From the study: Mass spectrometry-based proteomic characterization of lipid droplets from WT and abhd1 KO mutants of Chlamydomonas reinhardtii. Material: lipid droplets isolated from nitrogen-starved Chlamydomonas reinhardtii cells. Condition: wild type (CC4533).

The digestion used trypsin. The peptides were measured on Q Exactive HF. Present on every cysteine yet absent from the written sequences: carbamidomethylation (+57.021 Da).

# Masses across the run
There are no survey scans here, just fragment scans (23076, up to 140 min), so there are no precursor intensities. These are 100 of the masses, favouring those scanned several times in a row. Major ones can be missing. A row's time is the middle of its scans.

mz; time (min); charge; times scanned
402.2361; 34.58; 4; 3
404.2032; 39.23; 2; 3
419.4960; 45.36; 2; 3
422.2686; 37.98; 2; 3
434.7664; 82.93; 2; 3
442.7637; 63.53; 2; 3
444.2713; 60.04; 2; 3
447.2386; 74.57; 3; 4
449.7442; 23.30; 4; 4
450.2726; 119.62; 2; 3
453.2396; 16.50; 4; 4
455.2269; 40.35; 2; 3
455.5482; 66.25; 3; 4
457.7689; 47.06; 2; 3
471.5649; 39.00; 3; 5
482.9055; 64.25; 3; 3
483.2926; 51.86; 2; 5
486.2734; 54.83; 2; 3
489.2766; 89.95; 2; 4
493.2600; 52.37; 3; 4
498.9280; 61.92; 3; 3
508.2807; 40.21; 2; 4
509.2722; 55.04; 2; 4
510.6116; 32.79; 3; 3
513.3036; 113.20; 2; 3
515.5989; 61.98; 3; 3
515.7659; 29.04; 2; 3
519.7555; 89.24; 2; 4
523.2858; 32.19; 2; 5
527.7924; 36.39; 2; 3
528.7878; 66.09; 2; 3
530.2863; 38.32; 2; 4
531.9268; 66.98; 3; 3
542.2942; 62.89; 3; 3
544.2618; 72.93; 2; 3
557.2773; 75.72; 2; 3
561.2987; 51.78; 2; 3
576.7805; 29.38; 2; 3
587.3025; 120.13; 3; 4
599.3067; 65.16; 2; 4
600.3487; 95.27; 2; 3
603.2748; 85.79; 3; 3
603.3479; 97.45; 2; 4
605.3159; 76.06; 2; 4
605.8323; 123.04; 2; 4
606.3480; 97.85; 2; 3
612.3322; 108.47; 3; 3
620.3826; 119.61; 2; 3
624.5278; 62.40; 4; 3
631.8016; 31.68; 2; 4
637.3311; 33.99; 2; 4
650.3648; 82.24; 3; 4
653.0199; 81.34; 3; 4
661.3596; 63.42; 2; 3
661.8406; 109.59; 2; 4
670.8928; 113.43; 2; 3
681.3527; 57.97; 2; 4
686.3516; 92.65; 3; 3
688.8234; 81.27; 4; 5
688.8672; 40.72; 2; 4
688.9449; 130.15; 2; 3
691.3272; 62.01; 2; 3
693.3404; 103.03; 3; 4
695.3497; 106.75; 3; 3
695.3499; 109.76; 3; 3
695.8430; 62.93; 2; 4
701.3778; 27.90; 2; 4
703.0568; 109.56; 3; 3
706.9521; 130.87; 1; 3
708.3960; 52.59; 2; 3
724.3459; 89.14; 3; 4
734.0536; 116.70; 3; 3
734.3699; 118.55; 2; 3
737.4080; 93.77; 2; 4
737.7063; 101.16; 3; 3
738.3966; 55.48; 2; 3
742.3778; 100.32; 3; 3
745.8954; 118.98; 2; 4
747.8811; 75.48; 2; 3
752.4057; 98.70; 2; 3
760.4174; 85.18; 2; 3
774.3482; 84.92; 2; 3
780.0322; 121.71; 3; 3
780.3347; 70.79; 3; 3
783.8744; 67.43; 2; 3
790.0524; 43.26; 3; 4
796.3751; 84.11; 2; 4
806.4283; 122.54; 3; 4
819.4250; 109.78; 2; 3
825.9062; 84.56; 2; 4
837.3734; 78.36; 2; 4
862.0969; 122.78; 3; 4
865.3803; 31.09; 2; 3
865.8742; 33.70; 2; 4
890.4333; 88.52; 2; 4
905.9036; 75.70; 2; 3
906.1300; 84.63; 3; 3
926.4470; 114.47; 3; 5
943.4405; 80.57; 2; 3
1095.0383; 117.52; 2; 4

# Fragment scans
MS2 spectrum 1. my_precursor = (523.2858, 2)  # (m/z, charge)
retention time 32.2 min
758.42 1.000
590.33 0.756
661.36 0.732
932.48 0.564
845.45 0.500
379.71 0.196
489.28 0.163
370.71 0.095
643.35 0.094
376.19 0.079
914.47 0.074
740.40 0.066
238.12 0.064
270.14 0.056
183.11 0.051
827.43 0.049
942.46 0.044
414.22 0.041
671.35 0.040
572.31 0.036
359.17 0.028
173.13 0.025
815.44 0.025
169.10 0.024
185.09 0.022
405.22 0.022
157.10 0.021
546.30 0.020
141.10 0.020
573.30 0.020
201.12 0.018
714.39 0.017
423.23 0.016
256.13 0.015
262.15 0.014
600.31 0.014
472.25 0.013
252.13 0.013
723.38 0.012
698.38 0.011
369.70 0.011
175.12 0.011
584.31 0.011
First choice: LSSPATLNSR, probability 99%
Ions assigned:
- 141.10: int(PA-CO)
- 157.10: int(SP-CO)
- 169.10: int(PA)
- 173.13: a2
- 175.12: y1
- 183.11: b2-H2O
- 185.09: int(SP)
- 201.12: b2
- 238.12: int(SPA-H2O)
- 256.13: int(SPA)
- 262.15: y2
- 270.14: b3-H2O
- 359.17: y3-NH3
- 370.71: y7-H2O++
- 376.19: y3
- 379.71: y7++
- 414.22: y8-H2O++
- 423.23: y8++
- 472.25: y4-NH3
- 489.28: y4
- 572.31: y5-H2O
- 573.30: y5-NH3
- 584.31: int(PATLNS)
- 590.33: y5
- 643.35: y6-H2O
- 661.36: y6
- 740.40: y7-H2O
- 758.42: y7
- 827.43: y8-H2O
- 845.45: y8
- 914.47: y9-H2O
- 932.48: y9

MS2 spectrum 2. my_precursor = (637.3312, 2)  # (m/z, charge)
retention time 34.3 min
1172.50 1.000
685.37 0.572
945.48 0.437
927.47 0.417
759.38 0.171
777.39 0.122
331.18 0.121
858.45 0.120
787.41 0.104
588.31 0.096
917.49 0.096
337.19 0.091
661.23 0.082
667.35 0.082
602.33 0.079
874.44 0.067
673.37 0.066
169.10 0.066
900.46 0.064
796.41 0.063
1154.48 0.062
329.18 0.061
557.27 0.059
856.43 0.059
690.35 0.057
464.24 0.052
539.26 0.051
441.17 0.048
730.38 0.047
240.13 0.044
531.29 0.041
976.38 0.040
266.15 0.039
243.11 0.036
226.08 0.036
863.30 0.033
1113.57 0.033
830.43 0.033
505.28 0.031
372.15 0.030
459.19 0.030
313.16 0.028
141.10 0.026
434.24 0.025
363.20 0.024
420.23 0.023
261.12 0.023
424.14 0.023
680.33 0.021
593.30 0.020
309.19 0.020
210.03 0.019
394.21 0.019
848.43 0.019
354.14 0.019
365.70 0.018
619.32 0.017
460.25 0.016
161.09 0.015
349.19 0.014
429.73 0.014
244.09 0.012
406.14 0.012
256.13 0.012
First choice: APPPPAAAGGASPAAA, probability 98%
Ions assigned:
- 141.10: a2
- 161.09: y2
- 169.10: b2
- 240.13: int(PAA)
- 256.13: int(ASP)
- 266.15: b3
- 329.18: y4
- 337.19: int(PPAA)
- 363.20: b4
- 434.24: int(PPPAA)
- 460.25: b5
- 505.28: int(PPPAAA)
- 531.29: b6
- 602.33: b7
- 673.37: b8
- 787.41: b10
- 858.45: b11
- 917.49: a12
- 927.47: b12-H2O
- 945.48: b12
- 1113.57: b14

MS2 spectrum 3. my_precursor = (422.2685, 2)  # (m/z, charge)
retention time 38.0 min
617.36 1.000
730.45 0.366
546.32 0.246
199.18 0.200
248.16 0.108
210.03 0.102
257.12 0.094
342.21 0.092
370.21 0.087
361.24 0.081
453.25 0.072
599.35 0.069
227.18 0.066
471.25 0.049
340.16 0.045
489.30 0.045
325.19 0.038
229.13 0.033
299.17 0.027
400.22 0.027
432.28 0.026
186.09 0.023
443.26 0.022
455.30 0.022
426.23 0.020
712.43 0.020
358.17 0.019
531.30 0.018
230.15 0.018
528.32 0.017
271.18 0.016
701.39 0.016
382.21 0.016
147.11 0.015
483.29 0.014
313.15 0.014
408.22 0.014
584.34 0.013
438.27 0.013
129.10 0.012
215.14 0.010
First choice: ILAGGALTK, probability 99%
Ions assigned:
- 129.10: y1-H2O
- 147.11: y1
- 186.09: int(AGG)
- 199.18: a2
- 215.14: int(LT)
- 227.18: b2
- 230.15: y2-H2O
- 248.16: y2
- 257.12: int(AGGA)
- 299.17: int(LAGG)
- 361.24: y3
- 432.28: y4
- 455.30: a6
- 483.29: b6
- 489.30: y5
- 528.32: y6-H2O
- 546.32: y6
- 599.35: y7-H2O
- 617.36: y7
- 712.43: y8-H2O
- 730.45: y8

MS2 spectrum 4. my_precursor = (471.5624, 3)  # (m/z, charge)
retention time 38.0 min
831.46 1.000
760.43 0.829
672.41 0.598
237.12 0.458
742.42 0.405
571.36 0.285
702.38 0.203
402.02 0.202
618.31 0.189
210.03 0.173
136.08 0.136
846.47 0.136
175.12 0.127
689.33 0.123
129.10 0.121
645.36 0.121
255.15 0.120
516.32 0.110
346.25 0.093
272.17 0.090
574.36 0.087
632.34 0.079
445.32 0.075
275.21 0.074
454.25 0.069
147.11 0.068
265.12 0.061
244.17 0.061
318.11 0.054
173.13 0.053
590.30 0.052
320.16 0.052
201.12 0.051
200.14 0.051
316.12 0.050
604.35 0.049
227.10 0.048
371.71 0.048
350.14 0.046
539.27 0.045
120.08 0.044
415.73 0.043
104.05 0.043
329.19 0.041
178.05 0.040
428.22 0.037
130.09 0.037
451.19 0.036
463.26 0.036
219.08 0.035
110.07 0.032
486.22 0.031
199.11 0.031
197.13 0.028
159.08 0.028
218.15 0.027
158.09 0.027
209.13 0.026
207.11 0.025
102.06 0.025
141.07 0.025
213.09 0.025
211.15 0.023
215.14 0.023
First choice: TYADMAGEEVAKK, probability 99%
Ions assigned:
- 102.06: immonium E
- 104.05: immonium M
- 129.10: y1-H2O
- 130.09: y1-NH3
- 136.08: immonium Y
- 147.11: y1
- 200.14: int(AK)
- 237.12: a2
- 265.12: b2
- 275.21: y2
- 316.12: int(GEE)
- 318.11: int(ADM)
- 346.25: y3
- 350.14: int(YAD)
- 371.71: y7-H2O++
- 445.32: y4
- 451.19: b4
- 539.27: y10++
- 574.36: y5
- 742.42: y7-H2O
- 760.43: y7
- 831.46: y8

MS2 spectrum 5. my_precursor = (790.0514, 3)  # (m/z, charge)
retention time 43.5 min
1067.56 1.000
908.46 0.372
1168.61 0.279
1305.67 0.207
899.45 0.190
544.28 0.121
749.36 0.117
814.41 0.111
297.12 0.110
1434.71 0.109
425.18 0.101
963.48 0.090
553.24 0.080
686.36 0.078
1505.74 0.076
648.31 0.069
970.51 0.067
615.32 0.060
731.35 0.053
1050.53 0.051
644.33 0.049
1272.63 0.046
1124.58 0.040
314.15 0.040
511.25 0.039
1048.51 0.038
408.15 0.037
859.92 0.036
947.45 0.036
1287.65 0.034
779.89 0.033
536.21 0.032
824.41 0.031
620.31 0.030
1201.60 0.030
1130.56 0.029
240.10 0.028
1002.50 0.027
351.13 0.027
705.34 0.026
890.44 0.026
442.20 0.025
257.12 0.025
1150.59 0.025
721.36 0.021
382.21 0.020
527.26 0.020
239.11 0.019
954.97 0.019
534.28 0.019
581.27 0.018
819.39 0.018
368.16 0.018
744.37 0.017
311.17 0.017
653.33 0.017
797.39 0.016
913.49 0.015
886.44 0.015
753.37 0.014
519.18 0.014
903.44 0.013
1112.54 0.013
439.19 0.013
First choice: (-17.03)-QGQQQPAAAAEHTPGVQAAPTGNR, probability 99%
Ions assigned:
- 239.11: int(HT)
- 257.12: int(QQ)
- 297.12: b3
- 311.17: int(PAAA)
- 314.15: int(GQQ)
- 368.16: int(EHT)
- 382.21: int(PGVQ)
- 408.15: b4-NH3
- 425.18: b4
- 439.19: int(AEHT)
- 442.20: int(GQQQ)
- 511.25: int(PAAAAE)
- 527.26: y5-NH3
- 534.28: y11++
- 536.21: b5-NH3
- 544.28: y5
- 553.24: b5
- 615.32: y6
- 644.33: y13-H2O++
- 653.33: y13++
- 686.36: y7
- 744.37: y15-H2O++
- 753.37: y15++
- 779.89: y16-H2O++
- 797.39: y8-NH3
- 814.41: y8
- 824.41: y17++
- 899.45: y19-H2O++
- 908.46: y19++
- 913.49: y9
- 963.48: y20-H2O++
- 970.51: y10
- 1050.53: y11-NH3
- 1067.56: y11
- 1150.59: y12-H2O
- 1168.61: y12
- 1287.65: y13-H2O
- 1305.67: y13
- 1434.71: y14
- 1505.74: y15

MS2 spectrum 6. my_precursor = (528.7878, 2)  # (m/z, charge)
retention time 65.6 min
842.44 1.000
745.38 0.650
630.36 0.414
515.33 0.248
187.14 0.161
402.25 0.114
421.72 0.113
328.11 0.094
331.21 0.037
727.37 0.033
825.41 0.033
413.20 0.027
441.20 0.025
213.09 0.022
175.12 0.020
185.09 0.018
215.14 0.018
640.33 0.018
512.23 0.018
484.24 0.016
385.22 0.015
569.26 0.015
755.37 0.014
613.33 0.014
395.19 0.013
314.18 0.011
First choice: TLPDDLAGVR, probability 99%
Ions assigned:
- 175.12: y1
- 185.09: int(PD-CO)
- 187.14: a2
- 213.09: int(PD)
- 215.14: b2
- 314.18: y3-NH3
- 328.11: int(PDD)
- 331.21: y3
- 385.22: y4-NH3
- 402.25: y4
- 421.72: y8++
- 441.20: int(LPDD)
- 512.23: int(PDDLA)
- 515.33: y5
- 569.26: int(PDDLAG)
- 613.33: y6-NH3
- 630.36: y6
- 727.37: y7-H2O
- 745.38: y7
- 825.41: y8-NH3
- 842.44: y8

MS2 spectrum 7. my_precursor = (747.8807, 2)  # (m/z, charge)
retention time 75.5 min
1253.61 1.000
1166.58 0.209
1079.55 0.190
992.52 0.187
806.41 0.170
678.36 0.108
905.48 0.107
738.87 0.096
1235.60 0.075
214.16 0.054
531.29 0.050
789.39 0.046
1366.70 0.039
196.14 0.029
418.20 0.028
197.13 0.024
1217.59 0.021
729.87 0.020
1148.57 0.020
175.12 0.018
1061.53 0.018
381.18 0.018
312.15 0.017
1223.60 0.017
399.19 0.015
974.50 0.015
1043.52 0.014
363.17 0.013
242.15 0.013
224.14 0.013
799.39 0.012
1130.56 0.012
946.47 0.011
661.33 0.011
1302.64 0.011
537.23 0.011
First choice: QISSSSVQFLQDR, probability 99%
Ions assigned:
- 175.12: y1
- 214.16: a2
- 224.14: b2-H2O
- 242.15: b2
- 312.15: b3-NH3
- 399.19: b4-NH3
- 418.20: y3
- 531.29: y4
- 661.33: y5-NH3
- 678.36: y5
- 738.87: precursor-H2O++
- 789.39: y6-NH3
- 799.39: b8-H2O
- 806.41: y6
- 905.48: y7
- 946.47: b9-H2O
- 974.50: y8-H2O
- 992.52: y8
- 1061.53: y9-H2O
- 1079.55: y9
- 1148.57: y10-H2O
- 1166.58: y10
- 1235.60: y11-H2O
- 1253.61: y11
- 1302.64: b12-H2O
- 1366.70: y12

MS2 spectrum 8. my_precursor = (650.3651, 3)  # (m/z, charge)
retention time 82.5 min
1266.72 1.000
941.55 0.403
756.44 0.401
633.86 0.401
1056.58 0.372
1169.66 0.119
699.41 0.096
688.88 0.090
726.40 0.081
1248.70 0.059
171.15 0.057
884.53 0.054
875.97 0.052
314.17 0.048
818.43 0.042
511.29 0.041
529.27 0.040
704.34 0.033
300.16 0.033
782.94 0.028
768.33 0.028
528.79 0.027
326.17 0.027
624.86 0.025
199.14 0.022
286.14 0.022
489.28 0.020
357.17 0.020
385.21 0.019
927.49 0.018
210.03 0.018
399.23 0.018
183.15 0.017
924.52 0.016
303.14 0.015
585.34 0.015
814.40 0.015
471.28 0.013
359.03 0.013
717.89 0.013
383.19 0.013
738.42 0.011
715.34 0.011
First choice: VVDALGQPIDGKGPLTNVR, probability 99%
Ions assigned:
- 171.15: a2
- 199.14: b2
- 286.14: int(VDA)
- 300.16: int(DAL)
- 314.17: b3
- 326.17: int(PID)
- 357.17: int(DALG)
- 383.19: int(PIDG)
- 385.21: b4
- 399.23: int(VDAL)
- 471.28: y9++
- 489.28: y4
- 511.29: int(PIDGK)
- 528.79: y10++
- 585.34: y11++
- 624.86: y12-H2O++
- 633.86: y12++
- 688.88: y13-H2O++
- 699.41: y6
- 717.89: y14-NH3++
- 726.40: y14++
- 738.42: y7-H2O
- 756.44: y7
- 782.94: y15++
- 875.97: y17++
- 884.53: y8
- 924.52: y9-NH3
- 941.55: y9
- 1056.58: y10
- 1169.66: y11
- 1248.70: y12-H2O
- 1266.72: y12

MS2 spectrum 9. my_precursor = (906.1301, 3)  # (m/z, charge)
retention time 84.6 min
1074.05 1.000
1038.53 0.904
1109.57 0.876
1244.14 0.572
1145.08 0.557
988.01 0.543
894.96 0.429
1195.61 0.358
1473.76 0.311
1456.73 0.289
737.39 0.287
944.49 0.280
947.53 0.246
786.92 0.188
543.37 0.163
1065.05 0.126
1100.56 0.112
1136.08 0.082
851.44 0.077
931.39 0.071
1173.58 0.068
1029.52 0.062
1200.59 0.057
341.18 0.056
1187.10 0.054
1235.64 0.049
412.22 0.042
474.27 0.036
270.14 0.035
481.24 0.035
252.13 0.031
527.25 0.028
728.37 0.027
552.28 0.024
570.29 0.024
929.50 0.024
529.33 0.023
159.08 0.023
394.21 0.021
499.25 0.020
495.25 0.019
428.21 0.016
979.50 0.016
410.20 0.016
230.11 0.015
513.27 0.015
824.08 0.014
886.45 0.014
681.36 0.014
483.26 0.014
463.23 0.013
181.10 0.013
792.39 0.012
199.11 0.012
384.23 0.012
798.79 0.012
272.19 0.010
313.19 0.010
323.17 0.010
First choice: SAAPTAAATSVSEVPSVAGDSTTDVRLR, probability 99%
Ions assigned:
- 159.08: b2
- 181.10: int(PT-H2O)
- 199.11: int(PT)
- 230.11: b3
- 252.13: int(APT-H2O)
- 270.14: int(APT)
- 272.19: y4++
- 341.18: int(AAPT)
- 410.20: b5-H2O
- 412.22: int(PTAAA)
- 428.21: b5
- 474.27: y8++
- 481.24: b6-H2O
- 499.25: b6
- 513.27: int(PTAAAT)
- 527.25: int(PSVAGD)
- 543.37: y4
- 552.28: b7-H2O
- 570.29: b7
- 728.37: y14-H2O++
- 737.39: y14++
- 786.92: y15++
- 851.44: y16++
- 894.96: y17++
- 944.49: y18++
- 947.53: y8
- 979.50: y19-NH3++
- 988.01: y19++
- 1029.52: y20-H2O++
- 1038.53: y20++
- 1065.05: y21-H2O++
- 1074.05: y21++
- 1100.56: y22-H2O++
- 1109.57: y22++
- 1136.08: y23-H2O++
- 1145.08: y23++
- 1173.58: y11-NH3
- 1187.10: y24-NH3++
- 1195.61: y24++
- 1244.14: y25++
- 1456.73: y14-NH3
- 1473.76: y14

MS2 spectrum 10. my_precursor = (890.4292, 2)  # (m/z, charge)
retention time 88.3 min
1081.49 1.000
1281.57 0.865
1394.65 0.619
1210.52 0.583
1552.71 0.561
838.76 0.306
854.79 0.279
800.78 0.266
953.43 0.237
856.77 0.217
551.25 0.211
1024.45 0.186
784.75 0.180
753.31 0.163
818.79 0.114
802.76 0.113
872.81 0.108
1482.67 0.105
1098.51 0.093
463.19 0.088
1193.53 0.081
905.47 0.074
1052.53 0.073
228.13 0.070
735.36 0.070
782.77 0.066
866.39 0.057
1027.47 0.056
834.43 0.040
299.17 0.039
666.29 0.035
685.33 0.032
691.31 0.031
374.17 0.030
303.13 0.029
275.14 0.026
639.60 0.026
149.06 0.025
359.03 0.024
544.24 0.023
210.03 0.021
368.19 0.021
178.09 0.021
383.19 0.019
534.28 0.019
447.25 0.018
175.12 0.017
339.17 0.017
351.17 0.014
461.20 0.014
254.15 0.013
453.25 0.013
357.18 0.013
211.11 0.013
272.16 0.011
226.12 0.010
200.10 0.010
First choice: VQASLAEGASLSDAW(+31.99)SR, probability 85%; or something unlisted, probability 15%
Ions assigned:
- 175.12: y1
- 200.10: int(QA)
- 211.11: b2-NH3
- 228.13: b2
- 254.15: int(ASL-H2O)
- 272.16: int(ASL)
- 299.17: b3
- 368.19: b4-H2O
- 463.19: y3-NH3
- 551.25: y4
- 666.29: y5
- 753.31: y6
- 866.39: y7
- 953.43: y8
- 1024.45: y9
- 1081.49: y10
- 1193.53: y11-NH3
- 1210.52: y11
- 1281.57: y12
- 1394.65: y13
- 1552.71: y15

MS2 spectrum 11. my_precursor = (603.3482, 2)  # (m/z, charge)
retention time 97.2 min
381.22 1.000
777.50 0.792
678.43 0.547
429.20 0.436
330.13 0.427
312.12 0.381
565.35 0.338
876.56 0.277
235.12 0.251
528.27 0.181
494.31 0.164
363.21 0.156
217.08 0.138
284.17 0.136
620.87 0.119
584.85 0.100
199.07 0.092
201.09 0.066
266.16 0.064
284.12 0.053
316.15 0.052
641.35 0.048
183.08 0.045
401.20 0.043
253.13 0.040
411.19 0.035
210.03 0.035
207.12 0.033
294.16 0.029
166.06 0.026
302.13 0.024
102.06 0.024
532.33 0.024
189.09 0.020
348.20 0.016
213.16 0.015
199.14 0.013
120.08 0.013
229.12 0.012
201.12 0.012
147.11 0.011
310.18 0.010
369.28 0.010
First choice: (+42.01)-ASEVVLALPHK, probability 99%
Ions assigned:
- 102.06: immonium E
- 147.11: y1
- 183.08: b2-H2O
- 189.09: int(SE-CO)
- 199.07: int(SE-H2O)
- 199.14: int(VV)
- 201.09: b2
- 207.12: int(PH-CO)
- 213.16: int(VL)
- 217.08: int(SE)
- 229.12: int(EV)
- 235.12: int(PH)
- 266.16: y2-H2O
- 284.17: y2
- 302.13: a3
- 312.12: b3-H2O
- 316.15: int(SEV)
- 330.13: b3
- 348.20: int(LPH)
- 363.21: y3-H2O
- 381.22: y3
- 401.20: a4
- 411.19: b4-H2O
- 429.20: b4
- 494.31: y4
- 528.27: b5
- 565.35: y5
- 641.35: b6
- 678.43: y6
- 777.50: y7
- 876.56: y8

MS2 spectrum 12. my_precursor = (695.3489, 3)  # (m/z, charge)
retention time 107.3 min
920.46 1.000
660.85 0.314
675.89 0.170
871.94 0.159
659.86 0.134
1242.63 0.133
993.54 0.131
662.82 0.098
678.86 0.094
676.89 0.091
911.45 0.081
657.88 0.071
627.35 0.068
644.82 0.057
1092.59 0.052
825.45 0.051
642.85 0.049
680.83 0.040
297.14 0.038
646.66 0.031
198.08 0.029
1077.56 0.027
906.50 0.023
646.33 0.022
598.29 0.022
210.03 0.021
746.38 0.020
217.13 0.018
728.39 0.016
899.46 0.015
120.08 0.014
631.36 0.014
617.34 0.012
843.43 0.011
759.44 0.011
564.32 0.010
First choice: FPPGTEGRPFAYFVQTGGR, probability 90%
Ions assigned:
- 120.08: immonium F
- 217.13: a2
- 598.29: int(PGTEGR)
- 617.34: y6
- 646.33: y18+++
- 646.66: y18+++ iso1
- 728.39: y13++
- 843.43: y15++
- 871.94: y16++
- 911.45: y17-H2O++
- 920.46: y17++
- 1242.63: y11

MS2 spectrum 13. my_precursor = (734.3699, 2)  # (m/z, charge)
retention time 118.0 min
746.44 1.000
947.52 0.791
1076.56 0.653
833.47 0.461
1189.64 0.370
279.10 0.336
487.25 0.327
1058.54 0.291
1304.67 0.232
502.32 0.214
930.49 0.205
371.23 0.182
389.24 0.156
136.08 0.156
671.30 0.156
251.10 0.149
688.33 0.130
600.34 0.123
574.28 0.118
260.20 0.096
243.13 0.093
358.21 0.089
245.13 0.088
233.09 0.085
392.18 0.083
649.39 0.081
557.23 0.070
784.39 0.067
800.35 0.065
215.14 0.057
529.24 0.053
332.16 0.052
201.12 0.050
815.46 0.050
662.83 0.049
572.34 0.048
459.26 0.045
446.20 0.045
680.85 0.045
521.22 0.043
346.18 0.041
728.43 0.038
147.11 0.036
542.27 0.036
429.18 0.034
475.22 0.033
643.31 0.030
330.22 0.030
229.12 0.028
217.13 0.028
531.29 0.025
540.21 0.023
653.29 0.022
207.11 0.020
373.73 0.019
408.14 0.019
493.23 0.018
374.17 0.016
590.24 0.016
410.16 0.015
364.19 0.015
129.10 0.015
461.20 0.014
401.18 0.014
First choice: YDLENSPFIELK, probability 99%
Ions assigned:
- 129.10: y1-H2O
- 136.08: immonium Y
- 147.11: y1
- 201.12: int(DL-CO)
- 215.14: int(LE-CO)
- 217.13: int(PF-CO)
- 229.12: int(DL)
- 243.13: int(LE)
- 245.13: int(PF)
- 251.10: a2
- 260.20: y2
- 279.10: b2
- 332.16: int(SPF)
- 358.21: int(PFI)
- 364.19: a3
- 371.23: y3-H2O
- 373.73: y6++
- 374.17: b3-H2O
- 389.24: y3
- 392.18: b3
- 446.20: int(NSPF)
- 487.25: int(PFIE)
- 493.23: a4
- 502.32: y4
- 521.22: b4
- 600.34: int(PFIEL)
- 649.39: y5
- 728.43: y6-H2O
- 746.44: y6
- 815.46: y7-H2O
- 833.47: y7
- 930.49: y8-NH3
- 947.52: y8
- 1058.54: y9-H2O
- 1076.56: y9
- 1189.64: y10
- 1304.67: y11

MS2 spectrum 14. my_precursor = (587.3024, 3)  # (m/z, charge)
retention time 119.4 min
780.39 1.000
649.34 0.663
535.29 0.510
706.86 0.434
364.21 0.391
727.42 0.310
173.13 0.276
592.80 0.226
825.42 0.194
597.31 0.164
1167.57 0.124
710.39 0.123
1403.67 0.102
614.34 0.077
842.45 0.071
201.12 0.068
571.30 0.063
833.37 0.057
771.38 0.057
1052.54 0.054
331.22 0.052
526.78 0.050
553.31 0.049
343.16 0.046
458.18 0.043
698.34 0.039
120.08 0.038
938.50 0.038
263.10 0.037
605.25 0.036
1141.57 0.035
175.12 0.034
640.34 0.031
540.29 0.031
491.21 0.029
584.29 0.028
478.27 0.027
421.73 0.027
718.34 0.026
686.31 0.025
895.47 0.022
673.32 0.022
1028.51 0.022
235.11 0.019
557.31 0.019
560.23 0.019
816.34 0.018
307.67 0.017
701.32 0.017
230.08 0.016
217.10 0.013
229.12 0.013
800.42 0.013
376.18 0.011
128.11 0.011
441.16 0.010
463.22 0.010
First choice: SIFDIDNIDIGPERR, probability 99%
Ions assigned:
- 120.08: immonium F
- 173.13: a2
- 175.12: y1
- 201.12: b2
- 229.12: int(DI)
- 230.08: int(DN)
- 235.11: int(FD-CO)
- 263.10: int(FD)
- 307.67: y5++
- 331.22: y2
- 343.16: int(IDN)
- 364.21: y6++
- 376.18: int(IFD)
- 421.73: y7++
- 463.22: b4
- 478.27: y8++
- 491.21: int(FDID)
- 526.78: y9-NH3++
- 535.29: y9++
- 540.29: y4-NH3
- 557.31: y4
- 584.29: y10-NH3++
- 592.80: y10++
- 597.31: y5-NH3
- 614.34: y5
- 640.34: y11-H2O++
- 649.34: y11++
- 673.32: b6-H2O
- 698.34: y12-NH3++
- 706.86: y12++
- 710.39: y6-NH3
- 727.42: y6
- 771.38: y13-H2O++
- 780.39: y13++
- 825.42: y7-NH3
- 842.45: y7
- 938.50: y8-NH3
- 1052.54: y9-NH3
- 1167.57: y10-NH3

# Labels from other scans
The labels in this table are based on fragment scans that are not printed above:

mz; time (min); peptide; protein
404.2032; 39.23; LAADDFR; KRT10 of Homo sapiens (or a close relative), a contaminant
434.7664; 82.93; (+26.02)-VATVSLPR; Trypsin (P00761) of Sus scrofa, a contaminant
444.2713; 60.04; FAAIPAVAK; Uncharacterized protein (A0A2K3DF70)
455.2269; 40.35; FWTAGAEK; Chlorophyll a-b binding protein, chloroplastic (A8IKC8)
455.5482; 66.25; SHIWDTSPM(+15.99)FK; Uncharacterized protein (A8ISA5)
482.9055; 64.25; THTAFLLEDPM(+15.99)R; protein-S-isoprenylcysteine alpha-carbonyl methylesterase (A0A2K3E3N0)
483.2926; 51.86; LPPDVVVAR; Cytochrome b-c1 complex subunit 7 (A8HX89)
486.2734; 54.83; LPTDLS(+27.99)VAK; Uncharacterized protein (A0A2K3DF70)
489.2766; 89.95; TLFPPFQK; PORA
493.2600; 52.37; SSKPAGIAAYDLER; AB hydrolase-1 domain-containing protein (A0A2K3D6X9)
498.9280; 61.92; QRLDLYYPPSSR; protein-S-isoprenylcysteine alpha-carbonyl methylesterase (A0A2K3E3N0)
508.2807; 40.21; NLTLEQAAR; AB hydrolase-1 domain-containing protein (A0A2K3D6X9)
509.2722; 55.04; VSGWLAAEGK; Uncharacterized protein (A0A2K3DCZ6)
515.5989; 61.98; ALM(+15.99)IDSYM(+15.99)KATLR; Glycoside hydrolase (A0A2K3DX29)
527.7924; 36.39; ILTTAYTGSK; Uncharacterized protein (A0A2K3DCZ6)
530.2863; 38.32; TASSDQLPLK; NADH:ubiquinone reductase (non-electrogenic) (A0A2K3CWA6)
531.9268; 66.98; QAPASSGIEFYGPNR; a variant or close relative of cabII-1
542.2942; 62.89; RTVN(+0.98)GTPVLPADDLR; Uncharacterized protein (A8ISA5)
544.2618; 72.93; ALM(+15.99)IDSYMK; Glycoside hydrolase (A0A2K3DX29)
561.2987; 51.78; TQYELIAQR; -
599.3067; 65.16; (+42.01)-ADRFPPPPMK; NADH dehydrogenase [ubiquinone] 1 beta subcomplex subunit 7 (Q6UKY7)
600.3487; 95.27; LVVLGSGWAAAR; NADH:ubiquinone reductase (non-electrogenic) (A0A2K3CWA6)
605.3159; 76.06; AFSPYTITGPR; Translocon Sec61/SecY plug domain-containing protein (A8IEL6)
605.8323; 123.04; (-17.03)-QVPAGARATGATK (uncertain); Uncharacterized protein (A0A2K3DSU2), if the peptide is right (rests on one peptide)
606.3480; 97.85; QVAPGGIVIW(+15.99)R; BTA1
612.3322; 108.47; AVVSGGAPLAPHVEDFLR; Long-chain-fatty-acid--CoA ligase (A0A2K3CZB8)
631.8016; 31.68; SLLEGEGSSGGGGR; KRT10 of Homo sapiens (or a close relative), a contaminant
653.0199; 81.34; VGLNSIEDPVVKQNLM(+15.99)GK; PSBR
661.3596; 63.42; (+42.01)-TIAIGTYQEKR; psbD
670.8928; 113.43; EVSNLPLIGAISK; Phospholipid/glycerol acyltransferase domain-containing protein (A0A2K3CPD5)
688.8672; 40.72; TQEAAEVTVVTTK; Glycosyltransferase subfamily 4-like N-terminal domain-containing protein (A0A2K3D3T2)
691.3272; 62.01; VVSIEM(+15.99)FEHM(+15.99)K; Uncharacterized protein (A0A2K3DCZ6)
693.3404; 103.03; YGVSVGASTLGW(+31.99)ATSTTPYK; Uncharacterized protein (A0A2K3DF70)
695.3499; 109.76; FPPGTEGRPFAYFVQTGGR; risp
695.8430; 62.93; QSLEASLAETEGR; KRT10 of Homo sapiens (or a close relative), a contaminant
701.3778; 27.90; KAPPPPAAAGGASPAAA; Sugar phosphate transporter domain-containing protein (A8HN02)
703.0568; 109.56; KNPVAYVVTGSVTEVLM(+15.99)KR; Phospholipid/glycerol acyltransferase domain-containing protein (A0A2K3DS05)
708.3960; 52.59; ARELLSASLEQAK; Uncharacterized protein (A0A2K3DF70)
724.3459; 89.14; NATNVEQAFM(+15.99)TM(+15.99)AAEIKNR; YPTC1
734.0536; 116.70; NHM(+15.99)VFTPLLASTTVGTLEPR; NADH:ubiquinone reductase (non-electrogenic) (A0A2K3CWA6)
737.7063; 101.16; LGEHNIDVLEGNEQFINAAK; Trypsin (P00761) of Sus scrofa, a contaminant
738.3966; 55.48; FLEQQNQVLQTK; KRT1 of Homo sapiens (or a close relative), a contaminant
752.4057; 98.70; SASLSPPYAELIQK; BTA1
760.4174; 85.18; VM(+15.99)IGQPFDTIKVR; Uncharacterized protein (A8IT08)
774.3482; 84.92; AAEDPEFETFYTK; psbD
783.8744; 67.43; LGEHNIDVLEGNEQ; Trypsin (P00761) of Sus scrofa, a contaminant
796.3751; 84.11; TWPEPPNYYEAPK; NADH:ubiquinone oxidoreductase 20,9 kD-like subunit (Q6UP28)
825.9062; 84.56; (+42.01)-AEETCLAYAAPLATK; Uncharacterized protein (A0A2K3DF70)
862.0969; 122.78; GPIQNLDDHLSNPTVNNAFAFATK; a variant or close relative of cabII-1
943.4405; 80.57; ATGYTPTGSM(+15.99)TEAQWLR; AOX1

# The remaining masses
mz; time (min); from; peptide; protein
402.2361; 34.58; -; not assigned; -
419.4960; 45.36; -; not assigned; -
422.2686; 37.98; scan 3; ILAGGALTK; Uncharacterized protein (A8HPF4)
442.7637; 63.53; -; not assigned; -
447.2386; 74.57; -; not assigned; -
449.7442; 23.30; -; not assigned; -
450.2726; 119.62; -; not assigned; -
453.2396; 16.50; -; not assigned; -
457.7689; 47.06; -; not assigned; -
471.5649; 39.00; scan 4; TYADMAGEEVAKK; CR057 protein (Q84X74)
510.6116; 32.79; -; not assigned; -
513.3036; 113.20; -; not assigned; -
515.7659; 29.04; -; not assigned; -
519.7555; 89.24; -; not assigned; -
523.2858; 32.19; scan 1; LSSPATLNSR; Trypsin (P00761) of Sus scrofa, a contaminant
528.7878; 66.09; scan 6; TLPDDLAGVR; Glycoside hydrolase (A0A2K3DX29)
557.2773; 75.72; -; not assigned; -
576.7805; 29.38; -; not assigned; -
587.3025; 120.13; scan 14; SIFDIDNIDIGPERR; BTA1
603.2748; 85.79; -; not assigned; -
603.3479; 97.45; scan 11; (+42.01)-ASEVVLALPHK; NADH dehydrogenase [ubiquinone] 1 beta subcomplex subunit 9 (Q6UKY8)
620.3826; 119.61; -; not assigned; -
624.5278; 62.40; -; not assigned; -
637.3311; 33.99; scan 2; APPPPAAAGGASPAAA; Sugar phosphate transporter domain-containing protein (A8HN02)
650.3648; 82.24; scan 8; VVDALGQPIDGKGPLTNVR; atpA
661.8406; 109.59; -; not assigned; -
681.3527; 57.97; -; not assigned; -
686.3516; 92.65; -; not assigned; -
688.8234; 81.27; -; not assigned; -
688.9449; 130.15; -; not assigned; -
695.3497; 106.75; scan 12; FPPGTEGRPFAYFVQTGGR; risp
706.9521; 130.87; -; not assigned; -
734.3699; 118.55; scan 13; YDLENSPFIELK; Phospholipid/glycerol acyltransferase domain-containing protein (A0A2K3DS05)
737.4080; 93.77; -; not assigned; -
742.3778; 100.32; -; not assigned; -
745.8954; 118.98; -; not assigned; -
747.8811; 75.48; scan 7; QISSSSVQFLQDR; Flagellar associated protein (A0A2K3E0J7)
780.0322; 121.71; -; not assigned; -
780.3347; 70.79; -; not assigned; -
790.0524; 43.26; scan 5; (-17.03)-QGQQQPAAAAEHTPGVQAAPTGNR; Uncharacterized protein (A0A2K3DNW4)
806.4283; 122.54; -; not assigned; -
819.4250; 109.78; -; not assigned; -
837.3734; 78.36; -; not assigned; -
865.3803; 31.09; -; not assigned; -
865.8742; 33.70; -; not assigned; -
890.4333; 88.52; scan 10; VQASLAEGASLSDAW(+31.99)SR; psbB
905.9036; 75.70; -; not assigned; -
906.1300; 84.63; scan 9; SAAPTAAATSVSEVPSVAGDSTTDVRLR; Uncharacterized protein (A8IWT7)
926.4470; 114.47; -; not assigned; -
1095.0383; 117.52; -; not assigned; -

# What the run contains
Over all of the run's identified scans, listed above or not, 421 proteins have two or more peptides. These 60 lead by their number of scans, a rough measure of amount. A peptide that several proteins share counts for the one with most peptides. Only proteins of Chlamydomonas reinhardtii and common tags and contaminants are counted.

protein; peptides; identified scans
Uncharacterized protein (CHLRE_09g405500v5, A0A2K3DF70); 49; 273
Betaine lipid synthase (BTA1, Q6DN05); 45; 186
Keratin, type I cytoskeletal 10 (KRT10, P13645, Homo sapiens), a common contaminant; 44; 124
ADP,ATP carrier protein (ABT, P27080); 30; 115
Keratin, type II cytoskeletal 1 (KRT1, P04264, Homo sapiens), a common contaminant; 49; 114
Uncharacterized protein (CHLRE_05g241950v5, A8I528); 31; 112
Uncharacterized protein (CHLRE_09g398700v5, A0A2K3DCZ6); 29; 107
Chlorophyll a-b binding protein of LHCII type I, chloroplastic (cabII-1, P14273); 28; 105
Glycoside hydrolase (CHLRE_03g171050v5, A0A2K3DX29); 34; 101
Long-chain-fatty-acid--CoA ligase (CHLRE_13g566650v5, A0A2K3CZB8); 32; 87
Mitochondrial substrate carrier protein (CHLRE_16g672650v5, A0A2K3CVN0); 26; 75
Keratin, type II cytoskeletal 2 epidermal (KRT2, P35908, Homo sapiens), a common contaminant; 36; 73
AB hydrolase-1 domain-containing protein (CHLRE_12g540550v5, A0A2K3D6X9); 27; 73
Uncharacterized protein (CHLRE_04g223300v5, A8IT08); 28; 69
Phospholipid/glycerol acyltransferase domain-containing protein (CHLRE_05g248150v5, A0A2K3DS05); 22; 67
Trypsin (P00761, Sus scrofa), a common contaminant; 9; 62
Uncharacterized protein (CHLRE_16g685400v5, A8ISA5); 30; 60
CR057 protein (CHLRE_03g172300v5, Q84X74); 19; 60
Uncharacterized protein (CHLRE_01g013700v5, A8HPF4); 20; 43
Uncharacterized protein (CHLRE_06g278102v5, A0A2K3DNW4); 6; 43
Uncharacterized protein (CHLRE_12g509750v5, A8IKI9); 23; 41
Keratin, type I cytoskeletal 9 (KRT9, P35527, Homo sapiens), a common contaminant; 16; 40
3-beta hydroxysteroid dehydrogenase/isomerase domain-containing protein (CHLRE_12g518650v5, A8J664); 19; 39
Flagellar associated protein (CHLRE_02g081050v5, A0A2K3E0J7); 16; 39
Mitochondrial proton/calcium exchanger protein (CHLRE_15g639150v5, A0A2K3CWS2); 24; 37
Ubiquinol oxidase (AOX1, O65000); 12; 37
Alpha-1,3/1,6-mannosyltransferase ALG2 (CHLRE_02g095147v5, A0A2K3E1V4); 17; 35
ATP synthase subunit alpha (atpA, Q96550); 17; 33
SAM domain-containing protein (CHLRE_10g419950v5, A0A2K3D937); 15; 33
Glycerol-3-phosphate acyltransferase (CHLRE_06g273250v5, H9CTH0); 19; 31
Cytochrome c1 (cyc1, Q9FQ96); 8; 31
NADH:ubiquinone reductase (non-electrogenic) (CHLRE_16g691552v5, A0A2K3CWA6); 17; 30
mitochondrial processing peptidase (CHLRE_12g523850v5, A8J5P7); 15; 30
DUF1365-domain-containing protein (CHLRE_06g269300v5, A0A2K3DN87); 15; 30
Protochlorophyllide reductase, chloroplastic (PORA, Q39617); 11; 29
Keratin, type II cytoskeletal 5 (KRT5, P13647, Homo sapiens), a common contaminant; 17; 28
Uncharacterized protein (CHLRE_02g079800v5, A0A2K3E0I6); 8; 28
GTP-binding protein YPTC1 (YPTC1, Q39571); 11; 27
PPM-type phosphatase domain-containing protein (CHLRE_04g212300v5, A0A2K3DTX8); 18; 26
Uncharacterized protein (CHLRE_03g196900v5, A8IWT7); 13; 24
Uncharacterized protein (CHLRE_03g157700v5, A8J7H8); 8; 24
NADH dehydrogenase [ubiquinone] 1 beta subcomplex subunit 7 (CHLRE_06g278188v5, Q6UKY7); 5; 24
FAD-binding domain-containing protein (CHLRE_16g690431v5, A8JAG1); 15; 23
H(+)-exporting diphosphatase (CHLRE_09g394436v5, A8J0B0); 14; 23
Phosphodiesterase (CHLRE_13g603000v5, A0A2K3D180); 14; 23
Cytochrome b-c1 complex subunit Rieske, mitochondrial (risp, Q8HEB4); 12; 23
Cytochrome c peroxidase, mitochondrial (CHLRE_09g401886v5, A0A2K3DF40); 14; 22
Phospholipid/glycerol acyltransferase domain-containing protein (CHLRE_17g707300v5, A0A2K3CPD5); 11; 22
Photosystem II CP47 reaction center protein (psbB, P37255); 10; 22
protein-S-isoprenylcysteine alpha-carbonyl methylesterase (CHLRE_02g119050v5, A0A2K3E3N0); 10; 22
Terpene cyclase/mutase family member (CHLRE_01g011100v5, A0A2K3E5J2); 18; 21
cytochrome-c oxidase (cox2b, Q9AU02); 9; 21
NAD(P) transhydrogenase, mitochondrial (CHLRE_01g054500v5, A8JCP5); 16; 20
Keratin, type I cytoskeletal 14 (KRT14, P02533, Homo sapiens), a common contaminant; 13; 20
peptidylprolyl isomerase (CHLRE_02g092250v5, A0A2K3E1B6); 13; 20
Photosystem I P700 chlorophyll a apoprotein A1 (psaA, P12154); 9; 20
Putative NADH:ubiquinone oxidoreductase 17.8 kDa subunit (CHLRE_12g555150v5, Q6V505); 8; 20
Peroxisomal biogenesis factor 11 (CHLRE_06g263300v5, A0A2K3DMT5); 6; 20
Mitochondrial NADH:ubiquinone oxidoreductase 16 kDa subunit (CHLRE_08g378050v5, Q6QAY0); 11; 19
Photosystem II D2 protein (psbD, P06007); 10; 19